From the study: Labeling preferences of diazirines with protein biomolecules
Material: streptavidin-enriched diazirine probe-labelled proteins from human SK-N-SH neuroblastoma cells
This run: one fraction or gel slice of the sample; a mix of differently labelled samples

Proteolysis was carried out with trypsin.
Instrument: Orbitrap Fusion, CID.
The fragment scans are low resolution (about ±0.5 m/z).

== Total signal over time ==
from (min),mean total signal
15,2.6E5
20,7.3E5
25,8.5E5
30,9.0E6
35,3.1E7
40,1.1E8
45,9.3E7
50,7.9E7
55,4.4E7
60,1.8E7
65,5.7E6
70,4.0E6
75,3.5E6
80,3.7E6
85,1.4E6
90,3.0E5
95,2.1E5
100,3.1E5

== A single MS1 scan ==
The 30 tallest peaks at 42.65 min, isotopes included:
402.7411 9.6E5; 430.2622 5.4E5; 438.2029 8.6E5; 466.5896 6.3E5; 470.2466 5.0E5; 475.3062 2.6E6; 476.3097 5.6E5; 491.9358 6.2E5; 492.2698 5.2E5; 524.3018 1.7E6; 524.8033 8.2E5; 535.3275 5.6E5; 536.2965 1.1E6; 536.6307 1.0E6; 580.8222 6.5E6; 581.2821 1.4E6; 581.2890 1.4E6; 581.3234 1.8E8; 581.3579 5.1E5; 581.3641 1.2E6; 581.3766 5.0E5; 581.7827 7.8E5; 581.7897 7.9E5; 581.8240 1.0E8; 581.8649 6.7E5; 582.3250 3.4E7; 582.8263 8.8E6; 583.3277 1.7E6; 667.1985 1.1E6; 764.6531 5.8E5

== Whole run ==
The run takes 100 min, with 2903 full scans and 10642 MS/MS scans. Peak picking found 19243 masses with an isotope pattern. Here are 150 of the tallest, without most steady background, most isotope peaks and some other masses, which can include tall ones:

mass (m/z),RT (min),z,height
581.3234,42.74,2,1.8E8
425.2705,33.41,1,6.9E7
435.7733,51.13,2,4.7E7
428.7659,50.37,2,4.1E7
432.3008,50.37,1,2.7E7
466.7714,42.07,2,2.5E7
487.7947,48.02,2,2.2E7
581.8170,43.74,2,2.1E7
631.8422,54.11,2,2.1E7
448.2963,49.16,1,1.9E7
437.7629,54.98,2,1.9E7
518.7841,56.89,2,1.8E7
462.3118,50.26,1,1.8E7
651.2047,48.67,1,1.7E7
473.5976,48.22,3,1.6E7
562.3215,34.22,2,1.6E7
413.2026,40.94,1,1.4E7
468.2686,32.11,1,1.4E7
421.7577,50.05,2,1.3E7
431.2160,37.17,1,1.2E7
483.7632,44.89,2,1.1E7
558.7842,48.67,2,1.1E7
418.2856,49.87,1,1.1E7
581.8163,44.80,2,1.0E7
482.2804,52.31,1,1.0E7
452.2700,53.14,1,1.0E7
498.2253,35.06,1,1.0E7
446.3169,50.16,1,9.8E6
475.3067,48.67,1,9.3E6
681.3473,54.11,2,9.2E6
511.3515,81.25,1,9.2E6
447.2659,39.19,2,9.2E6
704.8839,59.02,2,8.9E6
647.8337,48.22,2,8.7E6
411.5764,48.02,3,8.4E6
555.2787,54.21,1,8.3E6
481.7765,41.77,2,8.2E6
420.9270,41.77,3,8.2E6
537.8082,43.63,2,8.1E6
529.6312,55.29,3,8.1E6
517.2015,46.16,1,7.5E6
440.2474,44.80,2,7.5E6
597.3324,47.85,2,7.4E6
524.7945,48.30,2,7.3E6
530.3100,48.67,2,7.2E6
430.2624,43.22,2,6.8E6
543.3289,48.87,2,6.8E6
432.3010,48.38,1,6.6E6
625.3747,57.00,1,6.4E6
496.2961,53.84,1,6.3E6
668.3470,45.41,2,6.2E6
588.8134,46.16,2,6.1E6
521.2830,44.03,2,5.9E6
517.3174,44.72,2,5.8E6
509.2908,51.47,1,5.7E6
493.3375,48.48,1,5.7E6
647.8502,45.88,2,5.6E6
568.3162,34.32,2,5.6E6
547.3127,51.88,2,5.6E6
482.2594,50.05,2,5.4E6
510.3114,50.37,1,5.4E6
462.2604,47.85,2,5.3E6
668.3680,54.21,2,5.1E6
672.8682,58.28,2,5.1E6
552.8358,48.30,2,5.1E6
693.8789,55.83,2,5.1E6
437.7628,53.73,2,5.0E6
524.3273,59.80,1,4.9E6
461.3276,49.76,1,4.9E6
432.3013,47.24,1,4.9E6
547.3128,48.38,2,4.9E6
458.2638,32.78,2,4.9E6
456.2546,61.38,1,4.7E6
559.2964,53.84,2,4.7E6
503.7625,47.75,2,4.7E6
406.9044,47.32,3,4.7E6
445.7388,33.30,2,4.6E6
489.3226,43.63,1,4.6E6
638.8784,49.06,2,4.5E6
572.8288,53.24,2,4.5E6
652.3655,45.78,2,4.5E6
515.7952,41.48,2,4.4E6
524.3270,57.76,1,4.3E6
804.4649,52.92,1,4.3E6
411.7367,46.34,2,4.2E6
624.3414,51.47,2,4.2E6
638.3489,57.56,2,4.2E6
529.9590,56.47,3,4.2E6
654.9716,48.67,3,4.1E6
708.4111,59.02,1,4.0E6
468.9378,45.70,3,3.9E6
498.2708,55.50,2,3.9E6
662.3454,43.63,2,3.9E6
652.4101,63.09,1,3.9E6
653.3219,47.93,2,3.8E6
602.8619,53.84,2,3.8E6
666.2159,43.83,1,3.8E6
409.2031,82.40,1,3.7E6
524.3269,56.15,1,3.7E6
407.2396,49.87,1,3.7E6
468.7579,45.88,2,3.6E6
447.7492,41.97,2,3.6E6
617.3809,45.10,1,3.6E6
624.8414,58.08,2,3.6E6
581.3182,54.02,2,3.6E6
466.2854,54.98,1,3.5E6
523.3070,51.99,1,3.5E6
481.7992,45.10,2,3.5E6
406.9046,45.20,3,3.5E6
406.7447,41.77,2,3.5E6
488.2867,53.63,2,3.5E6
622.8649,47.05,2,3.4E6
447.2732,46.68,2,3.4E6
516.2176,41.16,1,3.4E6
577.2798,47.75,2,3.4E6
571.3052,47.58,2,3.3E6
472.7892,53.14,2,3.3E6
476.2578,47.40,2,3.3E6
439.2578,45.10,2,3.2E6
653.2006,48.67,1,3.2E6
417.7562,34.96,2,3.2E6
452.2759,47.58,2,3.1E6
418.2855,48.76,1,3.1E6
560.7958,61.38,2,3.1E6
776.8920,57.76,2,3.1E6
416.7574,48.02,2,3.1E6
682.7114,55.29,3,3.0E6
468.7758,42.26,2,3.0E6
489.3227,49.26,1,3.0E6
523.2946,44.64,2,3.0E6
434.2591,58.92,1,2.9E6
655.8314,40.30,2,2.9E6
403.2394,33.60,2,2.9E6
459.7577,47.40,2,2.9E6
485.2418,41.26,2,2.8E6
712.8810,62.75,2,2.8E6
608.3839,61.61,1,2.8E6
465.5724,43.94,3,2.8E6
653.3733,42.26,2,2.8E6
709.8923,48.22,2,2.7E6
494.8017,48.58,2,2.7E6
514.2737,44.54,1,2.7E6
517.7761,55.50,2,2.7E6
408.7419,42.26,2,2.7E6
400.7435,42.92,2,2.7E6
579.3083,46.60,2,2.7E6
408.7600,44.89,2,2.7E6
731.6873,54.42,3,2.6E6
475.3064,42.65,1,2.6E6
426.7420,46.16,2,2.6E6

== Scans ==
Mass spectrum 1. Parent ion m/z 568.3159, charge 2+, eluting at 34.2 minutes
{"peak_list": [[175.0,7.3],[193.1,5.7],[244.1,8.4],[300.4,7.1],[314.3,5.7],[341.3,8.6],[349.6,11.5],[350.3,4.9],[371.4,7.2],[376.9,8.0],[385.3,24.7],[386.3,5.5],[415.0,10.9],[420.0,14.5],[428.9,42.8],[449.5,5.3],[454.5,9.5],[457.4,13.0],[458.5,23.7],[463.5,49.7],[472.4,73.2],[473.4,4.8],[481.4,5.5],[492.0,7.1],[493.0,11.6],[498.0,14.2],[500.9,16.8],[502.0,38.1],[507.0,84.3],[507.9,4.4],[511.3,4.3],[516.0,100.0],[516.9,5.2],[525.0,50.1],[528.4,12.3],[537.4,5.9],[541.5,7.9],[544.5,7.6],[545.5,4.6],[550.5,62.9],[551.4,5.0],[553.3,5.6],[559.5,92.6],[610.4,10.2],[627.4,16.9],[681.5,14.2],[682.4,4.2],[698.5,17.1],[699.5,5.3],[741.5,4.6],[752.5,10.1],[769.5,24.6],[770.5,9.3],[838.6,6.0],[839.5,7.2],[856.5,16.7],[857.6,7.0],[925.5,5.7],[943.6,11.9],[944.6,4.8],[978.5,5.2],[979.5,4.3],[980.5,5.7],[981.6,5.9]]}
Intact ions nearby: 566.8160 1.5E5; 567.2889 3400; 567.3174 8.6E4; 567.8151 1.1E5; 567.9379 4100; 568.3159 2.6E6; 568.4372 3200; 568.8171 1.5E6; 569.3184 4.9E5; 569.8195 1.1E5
Candidate: (+229.16)-RAAVAASSSS
Probability: 0.99
Alternatives: none in contention
From: Large ribosomal subunit protein eL37 (RPL37, P61927)
Matched peaks: {"175.0": "y2-H2O", "193.1": "y2", "385.3": "b6^2+", "386.3": "b1", "428.9": "b7^2+", "457.4": "b2", "472.4": "b8^2+", "511.3": "b3-NH3", "516.0": "b9^2+", "528.4": "b3", "559.5": "prec-H2O^2+", "610.4": "b4-NH3", "627.4": "b4", "681.5": "b5-NH3", "682.4": "b5-NH3 isotope", "698.5": "b5", "699.5": "b5 isotope", "741.5": "a6", "752.5": "b6-NH3", "769.5": "b6", "770.5": "b6 isotope", "838.6": "b7-H2O", "839.5": "b7-NH3", "856.5": "b7", "857.6": "b7 isotope", "925.5": "b8-H2O", "943.6": "b8", "944.6": "b8 isotope"}

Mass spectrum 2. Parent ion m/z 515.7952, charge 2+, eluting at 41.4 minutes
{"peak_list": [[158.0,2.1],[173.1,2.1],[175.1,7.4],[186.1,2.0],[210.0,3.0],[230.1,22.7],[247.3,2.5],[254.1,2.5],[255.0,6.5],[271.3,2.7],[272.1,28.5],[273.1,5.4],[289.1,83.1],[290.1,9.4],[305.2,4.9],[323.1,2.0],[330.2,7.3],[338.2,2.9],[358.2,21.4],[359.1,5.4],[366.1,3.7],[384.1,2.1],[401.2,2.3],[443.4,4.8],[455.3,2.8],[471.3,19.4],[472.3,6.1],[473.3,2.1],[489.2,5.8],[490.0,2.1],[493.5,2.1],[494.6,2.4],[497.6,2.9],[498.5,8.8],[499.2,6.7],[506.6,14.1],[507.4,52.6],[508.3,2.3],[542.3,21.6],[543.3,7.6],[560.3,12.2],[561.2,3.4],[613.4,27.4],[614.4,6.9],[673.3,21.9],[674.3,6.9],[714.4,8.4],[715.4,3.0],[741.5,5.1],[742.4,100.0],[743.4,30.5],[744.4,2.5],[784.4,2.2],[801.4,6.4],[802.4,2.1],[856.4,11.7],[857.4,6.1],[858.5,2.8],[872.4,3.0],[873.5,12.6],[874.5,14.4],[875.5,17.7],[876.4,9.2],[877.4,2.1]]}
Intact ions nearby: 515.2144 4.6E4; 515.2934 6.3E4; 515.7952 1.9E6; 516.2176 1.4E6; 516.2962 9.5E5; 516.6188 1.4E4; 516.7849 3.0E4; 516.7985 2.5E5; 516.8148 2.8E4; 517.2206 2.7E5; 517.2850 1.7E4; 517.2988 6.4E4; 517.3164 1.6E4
Candidate: (+229.16)-QLAAENR
Probability: 0.98
Alternatives: none in contention
From: Myosin-9 (MYH9, P35579)
Matched peaks: {"158.0": "y1-NH3", "175.1": "y1", "272.1": "y2-NH3", "289.1": "y2", "330.2": "a1", "358.2": "b1", "359.1": "b1 isotope", "401.2": "y3-NH3", "471.3": "b2", "489.2": "y4", "490.0": "y4 isotope", "506.6": "prec-H2O^2+", "542.3": "b3", "543.3": "b3 isotope", "560.3": "y5", "561.2": "y5 isotope", "613.4": "b4", "614.4": "b4 isotope", "673.3": "y6", "674.3": "y6 isotope", "714.4": "a5", "742.4": "b5", "743.4": "b5 isotope", "856.4": "b6", "857.4": "b6 isotope"}

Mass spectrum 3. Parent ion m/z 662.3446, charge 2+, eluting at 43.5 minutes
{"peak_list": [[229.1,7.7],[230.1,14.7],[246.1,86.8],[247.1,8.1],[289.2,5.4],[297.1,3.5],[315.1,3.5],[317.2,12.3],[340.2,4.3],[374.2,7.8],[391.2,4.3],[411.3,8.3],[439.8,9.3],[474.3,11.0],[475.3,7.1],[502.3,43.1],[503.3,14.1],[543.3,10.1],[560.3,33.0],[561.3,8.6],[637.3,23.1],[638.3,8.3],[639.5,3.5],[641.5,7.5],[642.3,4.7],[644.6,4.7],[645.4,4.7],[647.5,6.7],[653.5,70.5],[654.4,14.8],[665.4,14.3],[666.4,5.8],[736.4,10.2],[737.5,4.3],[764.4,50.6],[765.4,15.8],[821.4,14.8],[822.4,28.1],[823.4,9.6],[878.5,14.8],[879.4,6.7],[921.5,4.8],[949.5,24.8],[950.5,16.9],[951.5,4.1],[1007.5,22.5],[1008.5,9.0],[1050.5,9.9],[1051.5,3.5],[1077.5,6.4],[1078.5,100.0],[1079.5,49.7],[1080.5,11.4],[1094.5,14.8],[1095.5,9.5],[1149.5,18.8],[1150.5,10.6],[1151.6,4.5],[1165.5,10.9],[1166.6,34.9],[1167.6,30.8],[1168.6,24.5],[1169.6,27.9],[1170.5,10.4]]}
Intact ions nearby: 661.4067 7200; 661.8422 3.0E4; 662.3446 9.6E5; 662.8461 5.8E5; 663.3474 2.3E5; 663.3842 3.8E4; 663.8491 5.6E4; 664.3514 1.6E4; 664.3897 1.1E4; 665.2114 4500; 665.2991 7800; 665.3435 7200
Candidate: (+229.16)-SGQYVGGAEAR
Probability: 0.99
Alternatives: none in contention
From: Streptavidin (P22629, Streptomyces avidinii), a common contaminant
Matched peaks: {"229.1": "y2-NH3", "246.1": "y2", "289.2": "a1", "317.2": "b1", "374.2": "b2", "474.3": "a3", "502.3": "b3", "503.3": "y5", "543.3": "y6-NH3", "560.3": "y6", "561.3": "y6 isotope", "637.3": "a4", "653.5": "prec-H2O^2+", "665.4": "b4", "666.4": "b4 isotope", "764.4": "b5", "765.4": "b5 isotope", "821.4": "b6", "822.4": "y8", "823.4": "y8 isotope", "878.5": "b7", "879.4": "b7 isotope", "921.5": "a8", "949.5": "b8", "950.5": "y9", "951.5": "y9 isotope", "1007.5": "y10", "1008.5": "y10 isotope", "1050.5": "a9", "1078.5": "b9", "1079.5": "b9 isotope", "1149.5": "b10", "1150.5": "b10 isotope"}

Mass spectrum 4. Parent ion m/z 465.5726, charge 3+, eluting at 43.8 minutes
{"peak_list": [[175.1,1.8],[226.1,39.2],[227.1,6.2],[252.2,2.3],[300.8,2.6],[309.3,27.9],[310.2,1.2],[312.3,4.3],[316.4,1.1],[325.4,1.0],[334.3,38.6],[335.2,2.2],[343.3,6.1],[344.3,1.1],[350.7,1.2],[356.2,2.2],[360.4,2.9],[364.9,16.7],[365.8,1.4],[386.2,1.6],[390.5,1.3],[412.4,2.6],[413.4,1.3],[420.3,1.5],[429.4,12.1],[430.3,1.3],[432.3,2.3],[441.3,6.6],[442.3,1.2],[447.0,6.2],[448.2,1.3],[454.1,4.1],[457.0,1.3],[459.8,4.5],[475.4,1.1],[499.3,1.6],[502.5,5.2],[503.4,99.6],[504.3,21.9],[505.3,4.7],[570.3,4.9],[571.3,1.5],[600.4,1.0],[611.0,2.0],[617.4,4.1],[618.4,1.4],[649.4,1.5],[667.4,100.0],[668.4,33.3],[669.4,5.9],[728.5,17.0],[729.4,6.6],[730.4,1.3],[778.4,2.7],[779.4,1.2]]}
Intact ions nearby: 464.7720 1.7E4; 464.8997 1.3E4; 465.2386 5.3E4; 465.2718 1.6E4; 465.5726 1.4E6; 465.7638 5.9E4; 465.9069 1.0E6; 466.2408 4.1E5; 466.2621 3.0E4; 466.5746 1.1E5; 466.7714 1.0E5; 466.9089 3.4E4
Candidate: (+229.16)-IC(+57.02)PQPEEHR
Probability: 0.99
Alternatives: none in contention
From: Alpha-2-macroglobulin (A2M, Q7SIH1, Bos taurus), a common contaminant
Matched peaks: {"312.3": "y2", "334.3": "y5^2+", "343.3": "b1", "364.9": "b4^2+", "441.3": "y3", "442.3": "y3 isotope", "447.0": "y7^2+", "503.4": "b2", "504.3": "b2 isotope", "570.3": "y4", "571.3": "y4 isotope", "667.4": "y5", "668.4": "y5 isotope", "728.5": "b4", "729.4": "b4 isotope", "778.4": "y6-NH3", "779.4": "y6-NH3 isotope"}

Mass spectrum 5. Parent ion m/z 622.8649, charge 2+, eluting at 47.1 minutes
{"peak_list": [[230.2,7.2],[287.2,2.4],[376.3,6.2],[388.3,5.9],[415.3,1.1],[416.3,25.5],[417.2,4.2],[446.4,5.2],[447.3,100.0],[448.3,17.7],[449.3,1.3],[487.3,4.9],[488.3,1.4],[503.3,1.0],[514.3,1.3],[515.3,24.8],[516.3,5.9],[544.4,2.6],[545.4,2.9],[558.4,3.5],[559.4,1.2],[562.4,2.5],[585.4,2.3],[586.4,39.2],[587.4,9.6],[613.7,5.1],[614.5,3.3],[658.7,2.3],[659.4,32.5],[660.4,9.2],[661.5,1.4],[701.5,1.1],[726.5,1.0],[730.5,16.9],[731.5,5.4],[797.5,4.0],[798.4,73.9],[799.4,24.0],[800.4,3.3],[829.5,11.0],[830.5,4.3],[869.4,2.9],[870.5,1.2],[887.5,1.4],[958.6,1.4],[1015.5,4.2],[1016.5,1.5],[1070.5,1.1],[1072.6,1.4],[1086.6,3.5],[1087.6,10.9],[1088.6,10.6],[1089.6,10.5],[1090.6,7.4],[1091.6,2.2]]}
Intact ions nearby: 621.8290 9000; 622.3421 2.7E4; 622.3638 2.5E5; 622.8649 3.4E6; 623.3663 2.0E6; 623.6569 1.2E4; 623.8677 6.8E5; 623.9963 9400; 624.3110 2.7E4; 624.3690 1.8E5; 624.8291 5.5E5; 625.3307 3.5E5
Candidate: (+229.16)-GEVAPDAK(+229.16)
Probability: 0.99
Alternatives: none in contention
From: Galectin-1 (LGALS1, P09382)
Matched peaks: {"287.2": "b1", "376.3": "y1", "388.3": "a2", "416.3": "b2", "417.2": "b2 isotope", "447.3": "y2", "448.3": "y2 isotope", "487.3": "a3", "515.3": "b3", "516.3": "b3 isotope", "544.4": "y3-H2O", "545.4": "y3-NH3", "558.4": "a4", "562.4": "y3", "586.4": "b4", "587.4": "b4 isotope", "659.4": "y4", "660.4": "y4 isotope", "730.5": "y5", "731.5": "y5 isotope", "798.4": "b6", "799.4": "b6 isotope", "829.5": "y6", "830.5": "y6 isotope", "869.4": "b7", "870.5": "b7 isotope"}

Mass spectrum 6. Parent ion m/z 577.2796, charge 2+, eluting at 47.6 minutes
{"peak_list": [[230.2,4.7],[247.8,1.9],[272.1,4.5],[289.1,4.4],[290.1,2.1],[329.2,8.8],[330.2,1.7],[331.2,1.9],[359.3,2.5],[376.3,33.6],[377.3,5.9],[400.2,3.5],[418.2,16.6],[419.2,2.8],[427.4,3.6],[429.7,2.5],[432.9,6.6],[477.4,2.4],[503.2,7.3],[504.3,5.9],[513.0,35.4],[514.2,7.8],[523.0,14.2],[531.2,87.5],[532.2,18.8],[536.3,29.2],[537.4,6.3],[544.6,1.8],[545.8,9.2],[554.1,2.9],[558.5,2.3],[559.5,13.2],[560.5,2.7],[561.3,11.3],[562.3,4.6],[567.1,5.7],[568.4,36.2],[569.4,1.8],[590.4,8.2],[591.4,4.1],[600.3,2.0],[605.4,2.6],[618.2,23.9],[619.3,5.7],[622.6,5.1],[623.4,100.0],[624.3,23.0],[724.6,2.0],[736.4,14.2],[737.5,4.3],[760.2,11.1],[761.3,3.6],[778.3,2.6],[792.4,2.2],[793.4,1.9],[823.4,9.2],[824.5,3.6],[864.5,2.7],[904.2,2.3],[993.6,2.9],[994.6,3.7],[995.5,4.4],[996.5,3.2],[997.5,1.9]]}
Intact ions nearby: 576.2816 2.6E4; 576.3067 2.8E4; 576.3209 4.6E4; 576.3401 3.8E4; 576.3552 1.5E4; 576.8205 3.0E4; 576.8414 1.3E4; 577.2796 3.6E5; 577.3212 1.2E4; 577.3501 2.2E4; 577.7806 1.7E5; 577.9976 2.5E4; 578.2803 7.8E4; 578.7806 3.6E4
Candidate: (+42.01)-SC(+57.02)QISC(+57.02)K(+229.16)
Probability: 0.99
Alternatives: none in contention
From: Keratin, type II cytoskeletal 2 epidermal (KRT2, P35908) (or a close relative), a common contaminant
Matched peaks: {"272.1": "b2-H2O", "290.1": "b2", "359.3": "y1-NH3", "376.3": "y1", "377.3": "y1 isotope", "400.2": "b3-H2O", "418.2": "b3", "419.2": "b3 isotope", "513.0": "y6^2+", "531.2": "b4", "532.2": "b4 isotope", "536.3": "y2", "537.4": "y2 isotope", "568.4": "prec-H2O^2+", "600.3": "b5-H2O", "605.4": "y3-H2O", "618.2": "b5", "619.3": "b5 isotope", "623.4": "y3", "624.3": "y3 isotope", "736.4": "y4", "737.5": "y4 isotope", "760.2": "b6-H2O", "778.3": "b6", "864.5": "y5"}

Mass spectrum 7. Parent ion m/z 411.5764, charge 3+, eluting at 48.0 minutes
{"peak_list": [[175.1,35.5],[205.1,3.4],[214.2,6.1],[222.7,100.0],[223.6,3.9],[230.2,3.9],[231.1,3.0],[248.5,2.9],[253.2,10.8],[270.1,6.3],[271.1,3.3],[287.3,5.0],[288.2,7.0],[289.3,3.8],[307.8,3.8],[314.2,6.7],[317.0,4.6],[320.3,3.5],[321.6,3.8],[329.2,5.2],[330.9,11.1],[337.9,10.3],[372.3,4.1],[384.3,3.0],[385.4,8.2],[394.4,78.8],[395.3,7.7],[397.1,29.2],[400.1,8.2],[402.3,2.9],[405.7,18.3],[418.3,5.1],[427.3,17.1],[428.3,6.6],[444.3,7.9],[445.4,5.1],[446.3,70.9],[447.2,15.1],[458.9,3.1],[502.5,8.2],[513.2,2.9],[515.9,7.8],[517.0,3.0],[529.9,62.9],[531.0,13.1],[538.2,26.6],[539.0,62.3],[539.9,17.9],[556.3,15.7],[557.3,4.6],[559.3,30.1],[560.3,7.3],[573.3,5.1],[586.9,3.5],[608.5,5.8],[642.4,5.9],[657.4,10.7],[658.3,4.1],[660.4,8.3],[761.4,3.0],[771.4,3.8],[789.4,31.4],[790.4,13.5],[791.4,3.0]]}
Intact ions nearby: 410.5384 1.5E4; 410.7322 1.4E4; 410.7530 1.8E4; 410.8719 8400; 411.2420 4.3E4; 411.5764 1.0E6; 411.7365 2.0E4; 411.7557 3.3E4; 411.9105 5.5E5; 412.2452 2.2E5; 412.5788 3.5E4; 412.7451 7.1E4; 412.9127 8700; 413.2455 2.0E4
Candidate: (+229.16)-SEITELRR
Probability: 0.99
Alternatives: none in contention
From: Keratin, type I cytoskeletal 10 (KRT10, P13645) (or a close relative), a common contaminant
Matched peaks: {"175.1": "y1", "222.7": "y3^2+", "287.3": "y4^2+", "314.2": "y2-NH3", "330.9": "b4^2+", "337.9": "y5^2+", "385.4": "y6-H2O^2+", "394.4": "y6^2+", "405.7": "prec-H2O^3+", "418.3": "a2", "427.3": "y3-NH3", "444.3": "y3", "446.3": "b2", "447.2": "b2 isotope", "458.9": "y7^2+", "529.9": "b7^2+", "556.3": "y4-NH3", "557.3": "y4-NH3 isotope", "559.3": "b3", "560.3": "b3 isotope", "573.3": "y4", "642.4": "b4-H2O", "657.4": "y5-NH3", "658.3": "y5-NH3 isotope", "660.4": "b4", "771.4": "b5-H2O", "789.4": "b5", "790.4": "b5 isotope"}

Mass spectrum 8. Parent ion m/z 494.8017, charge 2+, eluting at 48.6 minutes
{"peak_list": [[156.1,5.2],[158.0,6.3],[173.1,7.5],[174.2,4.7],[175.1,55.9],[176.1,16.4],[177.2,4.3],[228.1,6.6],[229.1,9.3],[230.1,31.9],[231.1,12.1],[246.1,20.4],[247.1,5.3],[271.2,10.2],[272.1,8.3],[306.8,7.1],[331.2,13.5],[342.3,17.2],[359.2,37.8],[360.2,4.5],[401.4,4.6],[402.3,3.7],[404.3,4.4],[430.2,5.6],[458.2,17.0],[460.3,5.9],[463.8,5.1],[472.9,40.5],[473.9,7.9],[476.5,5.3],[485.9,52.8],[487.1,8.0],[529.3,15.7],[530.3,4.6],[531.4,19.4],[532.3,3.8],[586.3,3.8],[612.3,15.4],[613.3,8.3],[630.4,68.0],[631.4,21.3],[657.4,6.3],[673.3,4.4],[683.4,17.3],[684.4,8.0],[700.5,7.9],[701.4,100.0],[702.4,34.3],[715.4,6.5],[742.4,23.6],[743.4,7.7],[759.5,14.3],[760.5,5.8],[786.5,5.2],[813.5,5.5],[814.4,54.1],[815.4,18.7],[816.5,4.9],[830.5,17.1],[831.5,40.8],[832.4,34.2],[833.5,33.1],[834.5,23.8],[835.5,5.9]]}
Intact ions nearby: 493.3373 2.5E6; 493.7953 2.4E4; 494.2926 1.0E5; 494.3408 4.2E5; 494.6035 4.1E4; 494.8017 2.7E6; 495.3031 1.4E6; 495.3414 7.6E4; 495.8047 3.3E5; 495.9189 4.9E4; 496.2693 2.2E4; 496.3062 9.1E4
Candidate: (+229.16)-EVATAIR
Probability: 0.98
Alternatives: none in contention
From: Small ribosomal subunit protein uS5 (RPS2, P15880)
Matched peaks: {"158.0": "y1-NH3", "175.1": "y1", "271.2": "y2-NH3", "331.2": "a1", "342.3": "y3-NH3", "359.2": "y3 or b1", "430.2": "a2", "458.2": "b2", "460.3": "y4", "485.9": "prec-H2O^2+", "529.3": "b3", "530.3": "b3 isotope", "531.4": "y5", "532.3": "y5 isotope", "612.3": "b4-H2O or y6-H2O", "630.4": "y6", "631.4": "y6 isotope", "683.4": "b5-H2O", "684.4": "b5-H2O isotope", "701.4": "b5", "702.4": "b5 isotope", "786.5": "a6", "814.4": "b6", "815.4": "b6 isotope"}

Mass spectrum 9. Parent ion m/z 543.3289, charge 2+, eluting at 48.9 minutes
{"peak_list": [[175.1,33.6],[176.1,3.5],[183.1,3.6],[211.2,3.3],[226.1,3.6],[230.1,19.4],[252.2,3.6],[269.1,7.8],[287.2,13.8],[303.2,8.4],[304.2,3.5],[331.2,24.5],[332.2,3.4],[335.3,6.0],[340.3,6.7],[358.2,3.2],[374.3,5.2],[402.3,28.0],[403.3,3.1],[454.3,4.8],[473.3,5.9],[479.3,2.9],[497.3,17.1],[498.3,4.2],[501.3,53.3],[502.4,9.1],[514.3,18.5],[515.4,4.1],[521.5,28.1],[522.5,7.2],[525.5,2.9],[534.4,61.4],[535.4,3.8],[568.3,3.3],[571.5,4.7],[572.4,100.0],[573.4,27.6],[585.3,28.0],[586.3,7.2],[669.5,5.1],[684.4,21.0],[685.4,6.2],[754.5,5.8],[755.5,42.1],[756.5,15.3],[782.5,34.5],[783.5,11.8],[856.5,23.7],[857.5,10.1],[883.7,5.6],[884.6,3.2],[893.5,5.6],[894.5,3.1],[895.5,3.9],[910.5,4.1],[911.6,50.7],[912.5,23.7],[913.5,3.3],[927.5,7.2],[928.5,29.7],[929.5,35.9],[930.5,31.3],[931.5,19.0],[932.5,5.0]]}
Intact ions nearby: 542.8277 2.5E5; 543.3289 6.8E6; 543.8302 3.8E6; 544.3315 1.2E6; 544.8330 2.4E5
Candidate: (+229.16)-TAVAPIER
Probability: 0.99
Alternatives: none in contention
From: ADP/ATP translocase 3 (SLC25A6, P12236) (or a close relative)
Matched peaks: {"175.1": "y1", "287.2": "y2-NH3", "303.2": "a1", "304.2": "y2", "331.2": "b1", "374.3": "a2", "402.3": "b2", "403.3": "b2 isotope", "473.3": "a3", "497.3": "y4-NH3", "498.3": "y4-NH3 isotope", "501.3": "b3", "502.4": "b3 isotope", "514.3": "y4", "515.4": "y4 isotope", "534.4": "prec-H2O^2+", "568.3": "y5-NH3", "572.4": "b4", "573.4": "b4 isotope", "585.3": "y5", "586.3": "y5 isotope", "669.5": "b5", "684.4": "y6", "685.4": "y6 isotope", "754.5": "a6", "755.5": "y7", "756.5": "y7 isotope", "782.5": "b6", "783.5": "b6 isotope", "893.5": "b7-H2O", "894.5": "b7-H2O isotope", "911.6": "b7", "912.5": "b7 isotope"}

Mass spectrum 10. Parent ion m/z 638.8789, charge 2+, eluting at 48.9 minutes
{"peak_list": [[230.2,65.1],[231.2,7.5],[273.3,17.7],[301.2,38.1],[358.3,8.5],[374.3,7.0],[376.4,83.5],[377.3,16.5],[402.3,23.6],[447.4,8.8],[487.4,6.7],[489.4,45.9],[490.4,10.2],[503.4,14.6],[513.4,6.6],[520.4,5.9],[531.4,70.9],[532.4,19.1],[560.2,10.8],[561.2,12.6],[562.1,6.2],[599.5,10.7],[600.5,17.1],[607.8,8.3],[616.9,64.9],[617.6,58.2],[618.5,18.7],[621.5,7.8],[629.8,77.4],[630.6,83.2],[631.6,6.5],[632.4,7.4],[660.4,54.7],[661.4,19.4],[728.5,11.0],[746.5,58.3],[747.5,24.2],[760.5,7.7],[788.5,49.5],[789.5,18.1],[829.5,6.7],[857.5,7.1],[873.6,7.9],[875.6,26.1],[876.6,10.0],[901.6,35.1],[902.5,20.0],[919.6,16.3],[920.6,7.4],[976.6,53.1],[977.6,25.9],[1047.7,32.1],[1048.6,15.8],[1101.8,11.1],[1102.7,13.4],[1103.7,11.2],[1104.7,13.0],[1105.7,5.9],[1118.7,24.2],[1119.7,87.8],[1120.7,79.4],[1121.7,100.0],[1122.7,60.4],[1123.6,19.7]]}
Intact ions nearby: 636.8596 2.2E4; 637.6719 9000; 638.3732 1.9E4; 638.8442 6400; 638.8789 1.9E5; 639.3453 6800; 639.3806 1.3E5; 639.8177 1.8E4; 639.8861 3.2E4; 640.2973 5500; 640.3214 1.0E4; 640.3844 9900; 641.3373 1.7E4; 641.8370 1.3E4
Candidate: (+229.16)-ATEEQLK(+229.16)
Probability: 0.99
Alternatives: none in contention
From: Albumin (ALB, P02769, Bos taurus) (or a close relative), a common contaminant
Matched peaks: {"273.3": "a1", "301.2": "b1", "358.3": "y1-H2O", "374.3": "a2", "376.4": "y1", "377.3": "y1 isotope", "402.3": "b2", "489.4": "y2", "490.4": "y2 isotope", "503.4": "a3", "513.4": "b3-H2O", "531.4": "b3", "532.4": "b3 isotope", "599.5": "y3-H2O", "600.5": "y3-NH3", "617.6": "y3", "618.5": "y3 isotope", "629.8": "prec-H2O^2+", "632.4": "a4", "660.4": "b4", "661.4": "b4 isotope", "728.5": "y4-H2O", "746.5": "y4", "747.5": "y4 isotope", "760.5": "a5", "788.5": "b5", "789.5": "b5 isotope", "857.5": "y5-H2O", "873.6": "a6", "875.6": "y5", "876.6": "y5 isotope", "901.6": "b6", "902.5": "b6 isotope", "976.6": "y6", "977.6": "y6 isotope"}

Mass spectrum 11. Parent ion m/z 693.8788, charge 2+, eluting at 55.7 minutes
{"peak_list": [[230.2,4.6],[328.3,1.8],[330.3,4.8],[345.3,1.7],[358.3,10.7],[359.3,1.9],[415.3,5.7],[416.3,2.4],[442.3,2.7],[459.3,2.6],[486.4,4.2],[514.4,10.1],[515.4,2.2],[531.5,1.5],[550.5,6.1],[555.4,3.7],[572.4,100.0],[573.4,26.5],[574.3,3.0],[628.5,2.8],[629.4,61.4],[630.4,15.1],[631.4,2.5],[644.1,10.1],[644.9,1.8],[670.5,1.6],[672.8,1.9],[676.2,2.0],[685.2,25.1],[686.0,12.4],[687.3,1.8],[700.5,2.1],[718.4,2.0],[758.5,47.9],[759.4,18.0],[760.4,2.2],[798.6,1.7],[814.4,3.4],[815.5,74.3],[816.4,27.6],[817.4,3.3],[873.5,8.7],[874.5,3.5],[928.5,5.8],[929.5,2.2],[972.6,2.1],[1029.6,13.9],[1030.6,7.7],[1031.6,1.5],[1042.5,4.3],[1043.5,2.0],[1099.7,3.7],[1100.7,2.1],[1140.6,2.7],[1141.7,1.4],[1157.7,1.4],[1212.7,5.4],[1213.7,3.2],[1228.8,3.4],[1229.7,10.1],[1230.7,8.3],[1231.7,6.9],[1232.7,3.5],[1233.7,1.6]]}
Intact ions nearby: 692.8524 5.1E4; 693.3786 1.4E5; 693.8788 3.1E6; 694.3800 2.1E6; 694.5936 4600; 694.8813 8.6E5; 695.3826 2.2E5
Candidate: (+229.16)-QGVDADINGLR
Probability: 0.99
Alternatives: none in contention
From: Keratin, type I cytoskeletal 9 (KRT9, P35527) (or a close relative), a common contaminant
Matched peaks: {"330.3": "a1", "345.3": "y3", "358.3": "b1", "359.3": "b1 isotope", "415.3": "b2", "442.3": "y4-NH3", "459.3": "y4", "486.4": "a3", "514.4": "b3", "555.4": "y5-NH3", "572.4": "y5", "573.4": "y5 isotope", "629.4": "b4", "630.4": "b4 isotope", "685.2": "prec-H2O^2+", "700.5": "b5", "758.5": "y7", "759.4": "y7 isotope", "815.5": "b6", "816.4": "b6 isotope", "873.5": "y8", "874.5": "y8 isotope", "928.5": "b7", "929.5": "b7 isotope", "972.6": "y9", "1029.6": "y10", "1030.6": "y10 isotope", "1042.5": "b8", "1043.5": "b8 isotope", "1099.7": "b9", "1100.7": "b9 isotope", "1212.7": "b10", "1213.7": "b10 isotope"}

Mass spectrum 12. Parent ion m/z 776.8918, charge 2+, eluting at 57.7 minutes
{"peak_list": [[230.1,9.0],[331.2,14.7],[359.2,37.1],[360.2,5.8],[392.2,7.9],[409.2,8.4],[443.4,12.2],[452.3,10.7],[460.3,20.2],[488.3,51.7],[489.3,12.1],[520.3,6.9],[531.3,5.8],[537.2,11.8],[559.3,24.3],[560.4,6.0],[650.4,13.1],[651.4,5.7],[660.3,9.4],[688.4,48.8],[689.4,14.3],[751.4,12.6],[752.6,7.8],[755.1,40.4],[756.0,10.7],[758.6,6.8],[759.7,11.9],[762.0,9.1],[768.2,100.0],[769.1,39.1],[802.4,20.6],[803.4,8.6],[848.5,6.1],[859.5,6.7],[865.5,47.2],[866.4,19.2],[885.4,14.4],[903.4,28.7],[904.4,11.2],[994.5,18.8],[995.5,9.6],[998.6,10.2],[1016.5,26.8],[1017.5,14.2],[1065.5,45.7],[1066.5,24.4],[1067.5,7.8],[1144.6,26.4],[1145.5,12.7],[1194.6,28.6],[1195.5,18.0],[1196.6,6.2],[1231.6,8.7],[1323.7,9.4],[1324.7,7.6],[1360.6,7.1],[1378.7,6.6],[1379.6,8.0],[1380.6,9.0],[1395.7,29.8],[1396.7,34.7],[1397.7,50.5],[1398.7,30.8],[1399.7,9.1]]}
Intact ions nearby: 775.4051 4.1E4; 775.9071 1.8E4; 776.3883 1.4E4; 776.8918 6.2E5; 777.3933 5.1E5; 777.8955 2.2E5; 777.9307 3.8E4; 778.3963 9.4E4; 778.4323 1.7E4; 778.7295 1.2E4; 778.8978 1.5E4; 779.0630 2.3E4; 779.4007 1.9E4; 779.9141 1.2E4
Candidate: (+229.16)-EEAENTLQSFR
Probability: 0.99
Alternatives: none in contention
From: Vimentin (VIM, P08670)
Matched peaks: {"331.2": "a1", "359.2": "b1", "360.2": "b1 isotope", "392.2": "y3-NH3", "409.2": "y3", "460.3": "a2", "488.3": "b2", "489.3": "b2 isotope", "520.3": "y4-NH3", "531.3": "a3", "537.2": "y4", "559.3": "b3", "560.4": "b3 isotope", "650.4": "y5", "651.4": "y5 isotope", "660.3": "a4", "688.4": "b4", "689.4": "b4 isotope", "751.4": "y6", "752.6": "y6 isotope", "768.2": "prec-H2O^2+", "802.4": "b5", "803.4": "b5 isotope", "848.5": "y7-NH3", "865.5": "y7", "866.4": "y7 isotope", "885.4": "b6-H2O", "903.4": "b6", "904.4": "b6 isotope", "994.5": "y8", "995.5": "y8 isotope", "998.6": "b7-H2O", "1016.5": "b7", "1017.5": "b7 isotope", "1065.5": "y9", "1066.5": "y9 isotope", "1144.6": "b8", "1145.5": "b8 isotope", "1194.6": "y10", "1195.5": "y10 isotope", "1231.6": "b9", "1360.6": "b10-H2O", "1378.7": "b10"}

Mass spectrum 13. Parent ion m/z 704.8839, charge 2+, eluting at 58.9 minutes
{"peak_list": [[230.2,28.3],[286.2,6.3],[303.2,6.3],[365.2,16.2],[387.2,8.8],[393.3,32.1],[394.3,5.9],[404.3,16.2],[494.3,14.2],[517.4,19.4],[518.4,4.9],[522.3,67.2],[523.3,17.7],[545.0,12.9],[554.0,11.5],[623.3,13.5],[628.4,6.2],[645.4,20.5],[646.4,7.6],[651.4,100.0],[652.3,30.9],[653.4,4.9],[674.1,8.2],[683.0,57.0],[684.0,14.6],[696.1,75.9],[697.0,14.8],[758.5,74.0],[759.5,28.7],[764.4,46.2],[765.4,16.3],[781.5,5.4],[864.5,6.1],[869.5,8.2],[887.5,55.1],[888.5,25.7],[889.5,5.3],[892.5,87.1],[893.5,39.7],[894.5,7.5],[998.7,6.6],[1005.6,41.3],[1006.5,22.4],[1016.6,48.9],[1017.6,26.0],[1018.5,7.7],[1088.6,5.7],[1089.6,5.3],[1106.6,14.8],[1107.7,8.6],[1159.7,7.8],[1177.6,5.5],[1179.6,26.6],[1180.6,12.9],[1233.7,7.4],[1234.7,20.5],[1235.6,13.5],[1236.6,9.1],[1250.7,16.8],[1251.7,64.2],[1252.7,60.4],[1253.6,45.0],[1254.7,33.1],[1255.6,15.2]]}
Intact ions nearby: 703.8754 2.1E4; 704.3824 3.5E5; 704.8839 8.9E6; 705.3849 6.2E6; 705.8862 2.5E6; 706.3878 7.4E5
Candidate: (+229.16)-YEELQITAGR
Probability: 0.99
Alternatives: none in contention
From: Keratin, type II cytoskeletal 1 (KRT1, P04264) (or a close relative), a common contaminant
Matched peaks: {"286.2": "y3-NH3", "303.2": "y3", "365.2": "a1", "387.2": "y4-NH3", "393.3": "b1", "394.3": "b1 isotope", "404.3": "y4", "494.3": "a2", "517.4": "y5", "518.4": "y5 isotope", "522.3": "b2", "523.3": "b2 isotope", "623.3": "a3", "628.4": "y6-NH3", "645.4": "y6", "646.4": "y6 isotope", "651.4": "b3", "652.3": "b3 isotope", "696.1": "prec-H2O^2+", "758.5": "y7", "759.5": "y7 isotope", "764.4": "b4", "765.4": "b4 isotope", "864.5": "a5", "869.5": "y8-H2O", "887.5": "y8", "888.5": "y8 isotope", "892.5": "b5", "893.5": "b5 isotope", "998.7": "y9-H2O", "1005.6": "b6", "1006.5": "b6 isotope", "1016.6": "y9", "1017.6": "y9 isotope", "1088.6": "b7-H2O", "1106.6": "b7", "1107.7": "b7 isotope", "1159.7": "b8-H2O", "1177.6": "b8", "1234.7": "b9", "1235.6": "b9 isotope"}

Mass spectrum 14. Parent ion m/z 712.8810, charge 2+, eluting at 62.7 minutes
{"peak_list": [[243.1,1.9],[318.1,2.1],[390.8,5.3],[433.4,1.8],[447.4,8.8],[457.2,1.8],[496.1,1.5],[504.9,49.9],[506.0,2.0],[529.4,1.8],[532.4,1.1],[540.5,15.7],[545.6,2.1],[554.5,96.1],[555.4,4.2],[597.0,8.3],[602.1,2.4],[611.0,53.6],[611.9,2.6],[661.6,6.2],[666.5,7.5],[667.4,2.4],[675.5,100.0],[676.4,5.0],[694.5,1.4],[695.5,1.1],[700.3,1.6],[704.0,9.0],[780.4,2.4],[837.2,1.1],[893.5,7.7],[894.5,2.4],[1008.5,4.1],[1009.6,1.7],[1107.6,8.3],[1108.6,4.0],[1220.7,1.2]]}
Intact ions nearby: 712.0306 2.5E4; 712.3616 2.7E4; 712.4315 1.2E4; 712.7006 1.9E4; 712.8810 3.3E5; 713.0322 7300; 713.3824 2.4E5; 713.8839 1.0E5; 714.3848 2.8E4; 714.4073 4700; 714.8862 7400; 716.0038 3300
Candidate: (+229.16)-LGEHNIDVLEG
Probability: 0.99
Alternatives: none in contention
From: Trypsin (P00761, Sus scrofa), a common contaminant
Matched peaks: {"318.1": "y3", "390.8": "b5^2+", "447.4": "b6^2+", "504.9": "b7^2+", "554.5": "b8^2+", "611.0": "b9^2+", "675.5": "b10^2+", "704.0": "prec-H2O^2+", "780.4": "b5", "893.5": "b6", "894.5": "b6 isotope", "1008.5": "b7", "1009.6": "b7 isotope", "1107.6": "b8", "1108.6": "b8 isotope", "1220.7": "b9"}

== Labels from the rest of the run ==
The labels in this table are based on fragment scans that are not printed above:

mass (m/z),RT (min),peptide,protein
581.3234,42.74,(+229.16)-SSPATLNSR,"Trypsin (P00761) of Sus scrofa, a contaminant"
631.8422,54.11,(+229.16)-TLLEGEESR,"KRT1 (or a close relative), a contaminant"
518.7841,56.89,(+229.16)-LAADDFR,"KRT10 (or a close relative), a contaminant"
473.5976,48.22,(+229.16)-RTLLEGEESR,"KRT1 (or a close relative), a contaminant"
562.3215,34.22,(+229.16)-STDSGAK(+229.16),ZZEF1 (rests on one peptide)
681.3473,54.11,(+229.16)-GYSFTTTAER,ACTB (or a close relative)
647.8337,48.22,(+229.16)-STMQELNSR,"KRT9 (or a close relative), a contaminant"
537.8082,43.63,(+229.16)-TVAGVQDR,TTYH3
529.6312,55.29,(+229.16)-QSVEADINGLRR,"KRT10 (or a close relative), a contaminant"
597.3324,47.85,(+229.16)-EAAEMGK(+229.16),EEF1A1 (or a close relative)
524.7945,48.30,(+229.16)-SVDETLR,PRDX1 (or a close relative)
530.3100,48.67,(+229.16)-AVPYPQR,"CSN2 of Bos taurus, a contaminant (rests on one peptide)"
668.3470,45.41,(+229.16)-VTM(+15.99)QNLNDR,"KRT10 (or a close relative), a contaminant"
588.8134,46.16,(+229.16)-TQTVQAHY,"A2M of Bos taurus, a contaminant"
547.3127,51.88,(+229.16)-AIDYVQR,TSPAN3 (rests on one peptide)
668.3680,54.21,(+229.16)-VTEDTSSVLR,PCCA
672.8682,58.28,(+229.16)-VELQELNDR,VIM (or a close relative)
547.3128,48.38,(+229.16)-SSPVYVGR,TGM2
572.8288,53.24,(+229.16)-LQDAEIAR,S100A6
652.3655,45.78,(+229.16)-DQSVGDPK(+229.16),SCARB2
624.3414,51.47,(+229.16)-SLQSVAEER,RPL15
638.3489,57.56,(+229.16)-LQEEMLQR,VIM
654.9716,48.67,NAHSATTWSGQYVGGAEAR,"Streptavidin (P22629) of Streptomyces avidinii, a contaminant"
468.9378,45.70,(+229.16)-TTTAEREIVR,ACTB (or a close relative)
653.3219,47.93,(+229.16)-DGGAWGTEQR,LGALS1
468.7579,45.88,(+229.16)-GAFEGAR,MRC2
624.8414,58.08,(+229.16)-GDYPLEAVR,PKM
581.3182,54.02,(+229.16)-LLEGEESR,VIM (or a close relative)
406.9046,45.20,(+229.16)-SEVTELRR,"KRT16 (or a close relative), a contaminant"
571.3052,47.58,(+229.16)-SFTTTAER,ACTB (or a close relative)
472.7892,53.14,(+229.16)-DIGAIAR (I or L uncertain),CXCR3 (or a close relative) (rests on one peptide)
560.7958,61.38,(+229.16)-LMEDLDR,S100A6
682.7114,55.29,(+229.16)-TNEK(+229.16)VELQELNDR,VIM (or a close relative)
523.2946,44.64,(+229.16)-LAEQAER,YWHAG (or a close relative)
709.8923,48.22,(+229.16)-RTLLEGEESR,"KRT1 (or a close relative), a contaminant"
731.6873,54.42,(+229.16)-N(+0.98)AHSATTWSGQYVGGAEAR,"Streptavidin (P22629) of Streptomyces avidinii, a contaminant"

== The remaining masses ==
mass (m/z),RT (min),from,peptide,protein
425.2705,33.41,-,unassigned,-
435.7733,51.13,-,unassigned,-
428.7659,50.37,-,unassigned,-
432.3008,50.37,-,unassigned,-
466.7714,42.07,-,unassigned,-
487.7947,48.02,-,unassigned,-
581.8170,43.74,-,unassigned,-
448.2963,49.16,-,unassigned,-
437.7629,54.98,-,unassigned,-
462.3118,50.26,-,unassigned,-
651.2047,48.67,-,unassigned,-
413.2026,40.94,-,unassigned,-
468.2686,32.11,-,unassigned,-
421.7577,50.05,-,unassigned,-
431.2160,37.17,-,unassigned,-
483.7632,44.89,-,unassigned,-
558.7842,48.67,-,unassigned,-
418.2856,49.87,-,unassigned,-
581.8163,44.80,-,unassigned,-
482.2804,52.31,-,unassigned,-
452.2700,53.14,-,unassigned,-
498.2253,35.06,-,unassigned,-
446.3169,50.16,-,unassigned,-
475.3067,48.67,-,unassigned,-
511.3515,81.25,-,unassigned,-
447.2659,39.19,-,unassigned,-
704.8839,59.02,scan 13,(+229.16)-YEELQITAGR,"KRT1 (or a close relative), a contaminant"
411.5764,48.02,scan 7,(+229.16)-SEITELRR,"KRT10 (or a close relative), a contaminant"
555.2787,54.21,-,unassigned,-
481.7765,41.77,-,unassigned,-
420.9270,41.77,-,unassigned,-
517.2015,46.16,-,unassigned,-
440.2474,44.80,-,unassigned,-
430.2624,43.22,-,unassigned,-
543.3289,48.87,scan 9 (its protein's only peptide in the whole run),(+229.16)-TAVAPIER,SLC25A6 (or a close relative) (rests on one peptide)
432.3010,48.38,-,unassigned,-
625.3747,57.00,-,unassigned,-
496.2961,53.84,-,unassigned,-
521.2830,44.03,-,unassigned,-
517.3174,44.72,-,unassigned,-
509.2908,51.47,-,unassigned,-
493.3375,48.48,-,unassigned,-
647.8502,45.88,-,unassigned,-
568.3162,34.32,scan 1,(+229.16)-RAAVAASSSS,RPL37
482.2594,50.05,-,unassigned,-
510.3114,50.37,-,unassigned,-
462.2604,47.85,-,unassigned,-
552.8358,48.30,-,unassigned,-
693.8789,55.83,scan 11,(+229.16)-QGVDADINGLR,"KRT9 (or a close relative), a contaminant"
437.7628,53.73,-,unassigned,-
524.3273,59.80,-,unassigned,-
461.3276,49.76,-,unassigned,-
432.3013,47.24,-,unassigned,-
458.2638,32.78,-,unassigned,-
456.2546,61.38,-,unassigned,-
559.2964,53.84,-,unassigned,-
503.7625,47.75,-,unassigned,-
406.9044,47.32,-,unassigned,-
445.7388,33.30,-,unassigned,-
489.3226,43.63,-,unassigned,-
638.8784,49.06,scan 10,(+229.16)-ATEEQLK(+229.16),"ALB of Bos taurus (or a close relative), a contaminant"
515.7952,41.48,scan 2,(+229.16)-QLAAENR,MYH9
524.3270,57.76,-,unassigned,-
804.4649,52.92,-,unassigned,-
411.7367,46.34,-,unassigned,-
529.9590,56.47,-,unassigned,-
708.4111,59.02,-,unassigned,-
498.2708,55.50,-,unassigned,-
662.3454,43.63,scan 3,(+229.16)-SGQYVGGAEAR,"Streptavidin (P22629) of Streptomyces avidinii, a contaminant"
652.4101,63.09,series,"likely a PEG-type polymer or detergent, one of a series 44.026 Da apart in neutral mass",-
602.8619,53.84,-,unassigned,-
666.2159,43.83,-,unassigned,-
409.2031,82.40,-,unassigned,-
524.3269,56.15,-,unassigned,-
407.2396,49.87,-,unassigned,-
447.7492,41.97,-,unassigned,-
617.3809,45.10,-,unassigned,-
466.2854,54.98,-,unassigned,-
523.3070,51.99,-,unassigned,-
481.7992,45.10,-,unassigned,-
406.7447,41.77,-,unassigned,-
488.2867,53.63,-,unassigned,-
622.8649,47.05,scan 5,(+229.16)-GEVAPDAK(+229.16),LGALS1
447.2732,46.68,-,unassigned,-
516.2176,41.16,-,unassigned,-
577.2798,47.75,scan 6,(+42.01)-SC(+57.02)QISC(+57.02)K(+229.16),"KRT2 (or a close relative), a contaminant"
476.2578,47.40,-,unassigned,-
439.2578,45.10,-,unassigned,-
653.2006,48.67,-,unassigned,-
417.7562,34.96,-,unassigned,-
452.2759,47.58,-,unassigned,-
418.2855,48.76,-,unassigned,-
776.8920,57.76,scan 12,(+229.16)-EEAENTLQSFR,VIM
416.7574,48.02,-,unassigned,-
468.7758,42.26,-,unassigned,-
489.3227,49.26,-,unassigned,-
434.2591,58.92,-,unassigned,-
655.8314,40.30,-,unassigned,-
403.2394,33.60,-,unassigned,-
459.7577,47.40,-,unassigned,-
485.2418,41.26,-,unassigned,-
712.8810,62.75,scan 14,(+229.16)-LGEHNIDVLEG,"Trypsin (P00761) of Sus scrofa, a contaminant"
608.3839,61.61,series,"likely a PEG-type polymer or detergent, one of a series 44.026 Da apart in neutral mass",-
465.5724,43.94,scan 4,(+229.16)-IC(+57.02)PQPEEHR,"A2M of Bos taurus, a contaminant"
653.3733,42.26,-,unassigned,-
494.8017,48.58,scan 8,(+229.16)-EVATAIR,RPS2
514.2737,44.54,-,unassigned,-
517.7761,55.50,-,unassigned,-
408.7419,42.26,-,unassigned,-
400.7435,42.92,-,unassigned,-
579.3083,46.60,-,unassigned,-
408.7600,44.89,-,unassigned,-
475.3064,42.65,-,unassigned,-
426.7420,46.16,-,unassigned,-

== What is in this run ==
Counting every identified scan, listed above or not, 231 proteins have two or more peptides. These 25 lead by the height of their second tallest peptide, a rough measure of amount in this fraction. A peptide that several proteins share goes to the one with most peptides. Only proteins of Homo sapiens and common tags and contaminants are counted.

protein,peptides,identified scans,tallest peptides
"Actin, cytoplasmic 1 (ACTB, P60709)",24,65,4.5E7 2.6E7 9.2E6
"Keratin, type II cytoskeletal 1 (KRT1, P04264), a common contaminant",18,44,2.1E7 1.6E7 1.2E7
"Keratin, type I cytoskeletal 9 (KRT9, P35527), a common contaminant",17,38,1.1E7 9.0E6 8.7E6
"Keratin, type I cytoskeletal 10 (KRT10, P13645), a common contaminant",22,56,1.8E7 8.4E6 8.1E6
"Vimentin (VIM, P08670)",33,94,6.5E6 5.1E6 4.2E6
"Streptavidin (P22629, Streptomyces avidinii), a common contaminant",7,29,4.1E6 3.9E6 1.1E6
"Galectin-1 (LGALS1, P09382)",2,4,3.8E6 3.4E6
"Protein S100-A6 (S100A6, P06703)",2,4,4.5E6 3.1E6
"Trypsin (P00761, Sus scrofa), a common contaminant",12,45,1.8E8 2.8E6 1.2E6
"Alpha-2-macroglobulin (A2M, Q7SIH1, Bos taurus), a common contaminant",17,38,6.1E6 2.8E6 1.0E6
"Pyruvate kinase PKM (PKM, P14618)",8,15,3.6E6 2.5E6 6.5E5
"Large ribosomal subunit protein eL15 (RPL15, P61313)",2,4,4.2E6 2.4E6
"Myosin-9 (MYH9, P35579)",31,75,4.4E6 2.0E6 1.7E6
"Peroxiredoxin-1 (PRDX1, Q06830)",2,4,7.3E6 1.8E6
"Small ribosomal subunit protein uS5 (RPS2, P15880)",2,3,2.7E6 1.7E6
"Pyruvate carboxylase, mitochondrial (PC, P11498)",14,35,1.7E6 1.6E6 8.9E5
"Keratin, type I cytoskeletal 16 (KRT16, P08779), a common contaminant",3,5,3.5E6 1.6E6 8.7E4
"Heat shock protein HSP 90-beta (HSP90AB1, P08238)",9,26,2.3E6 1.5E6 1.3E6
"14-3-3 protein gamma (YWHAG, P61981)",5,11,3.0E6 1.5E6 7.7E5
"Keratin, type II cytoskeletal 2 epidermal (KRT2, P35908), a common contaminant",10,20,3.4E6 1.4E6 4.6E5
"Kappa-casein (CSN3, P02668, Bos taurus), a common contaminant",5,10,2.1E6 1.4E6 8.6E4
"L-lactate dehydrogenase A chain (LDHA, P00338)",3,5,2.1E6 1.4E6 2.9E5
"Protein disulfide-isomerase A3 (PDIA3, P30101)",6,11,1.4E6 1.1E6 5.5E5
"Albumin (ALB, P02769, Bos taurus), a common contaminant",5,10,4.5E6 1.1E6 5.7E5
"Cofilin-1 (CFL1, P23528)",3,6,1.5E6 1.1E6 1.1E6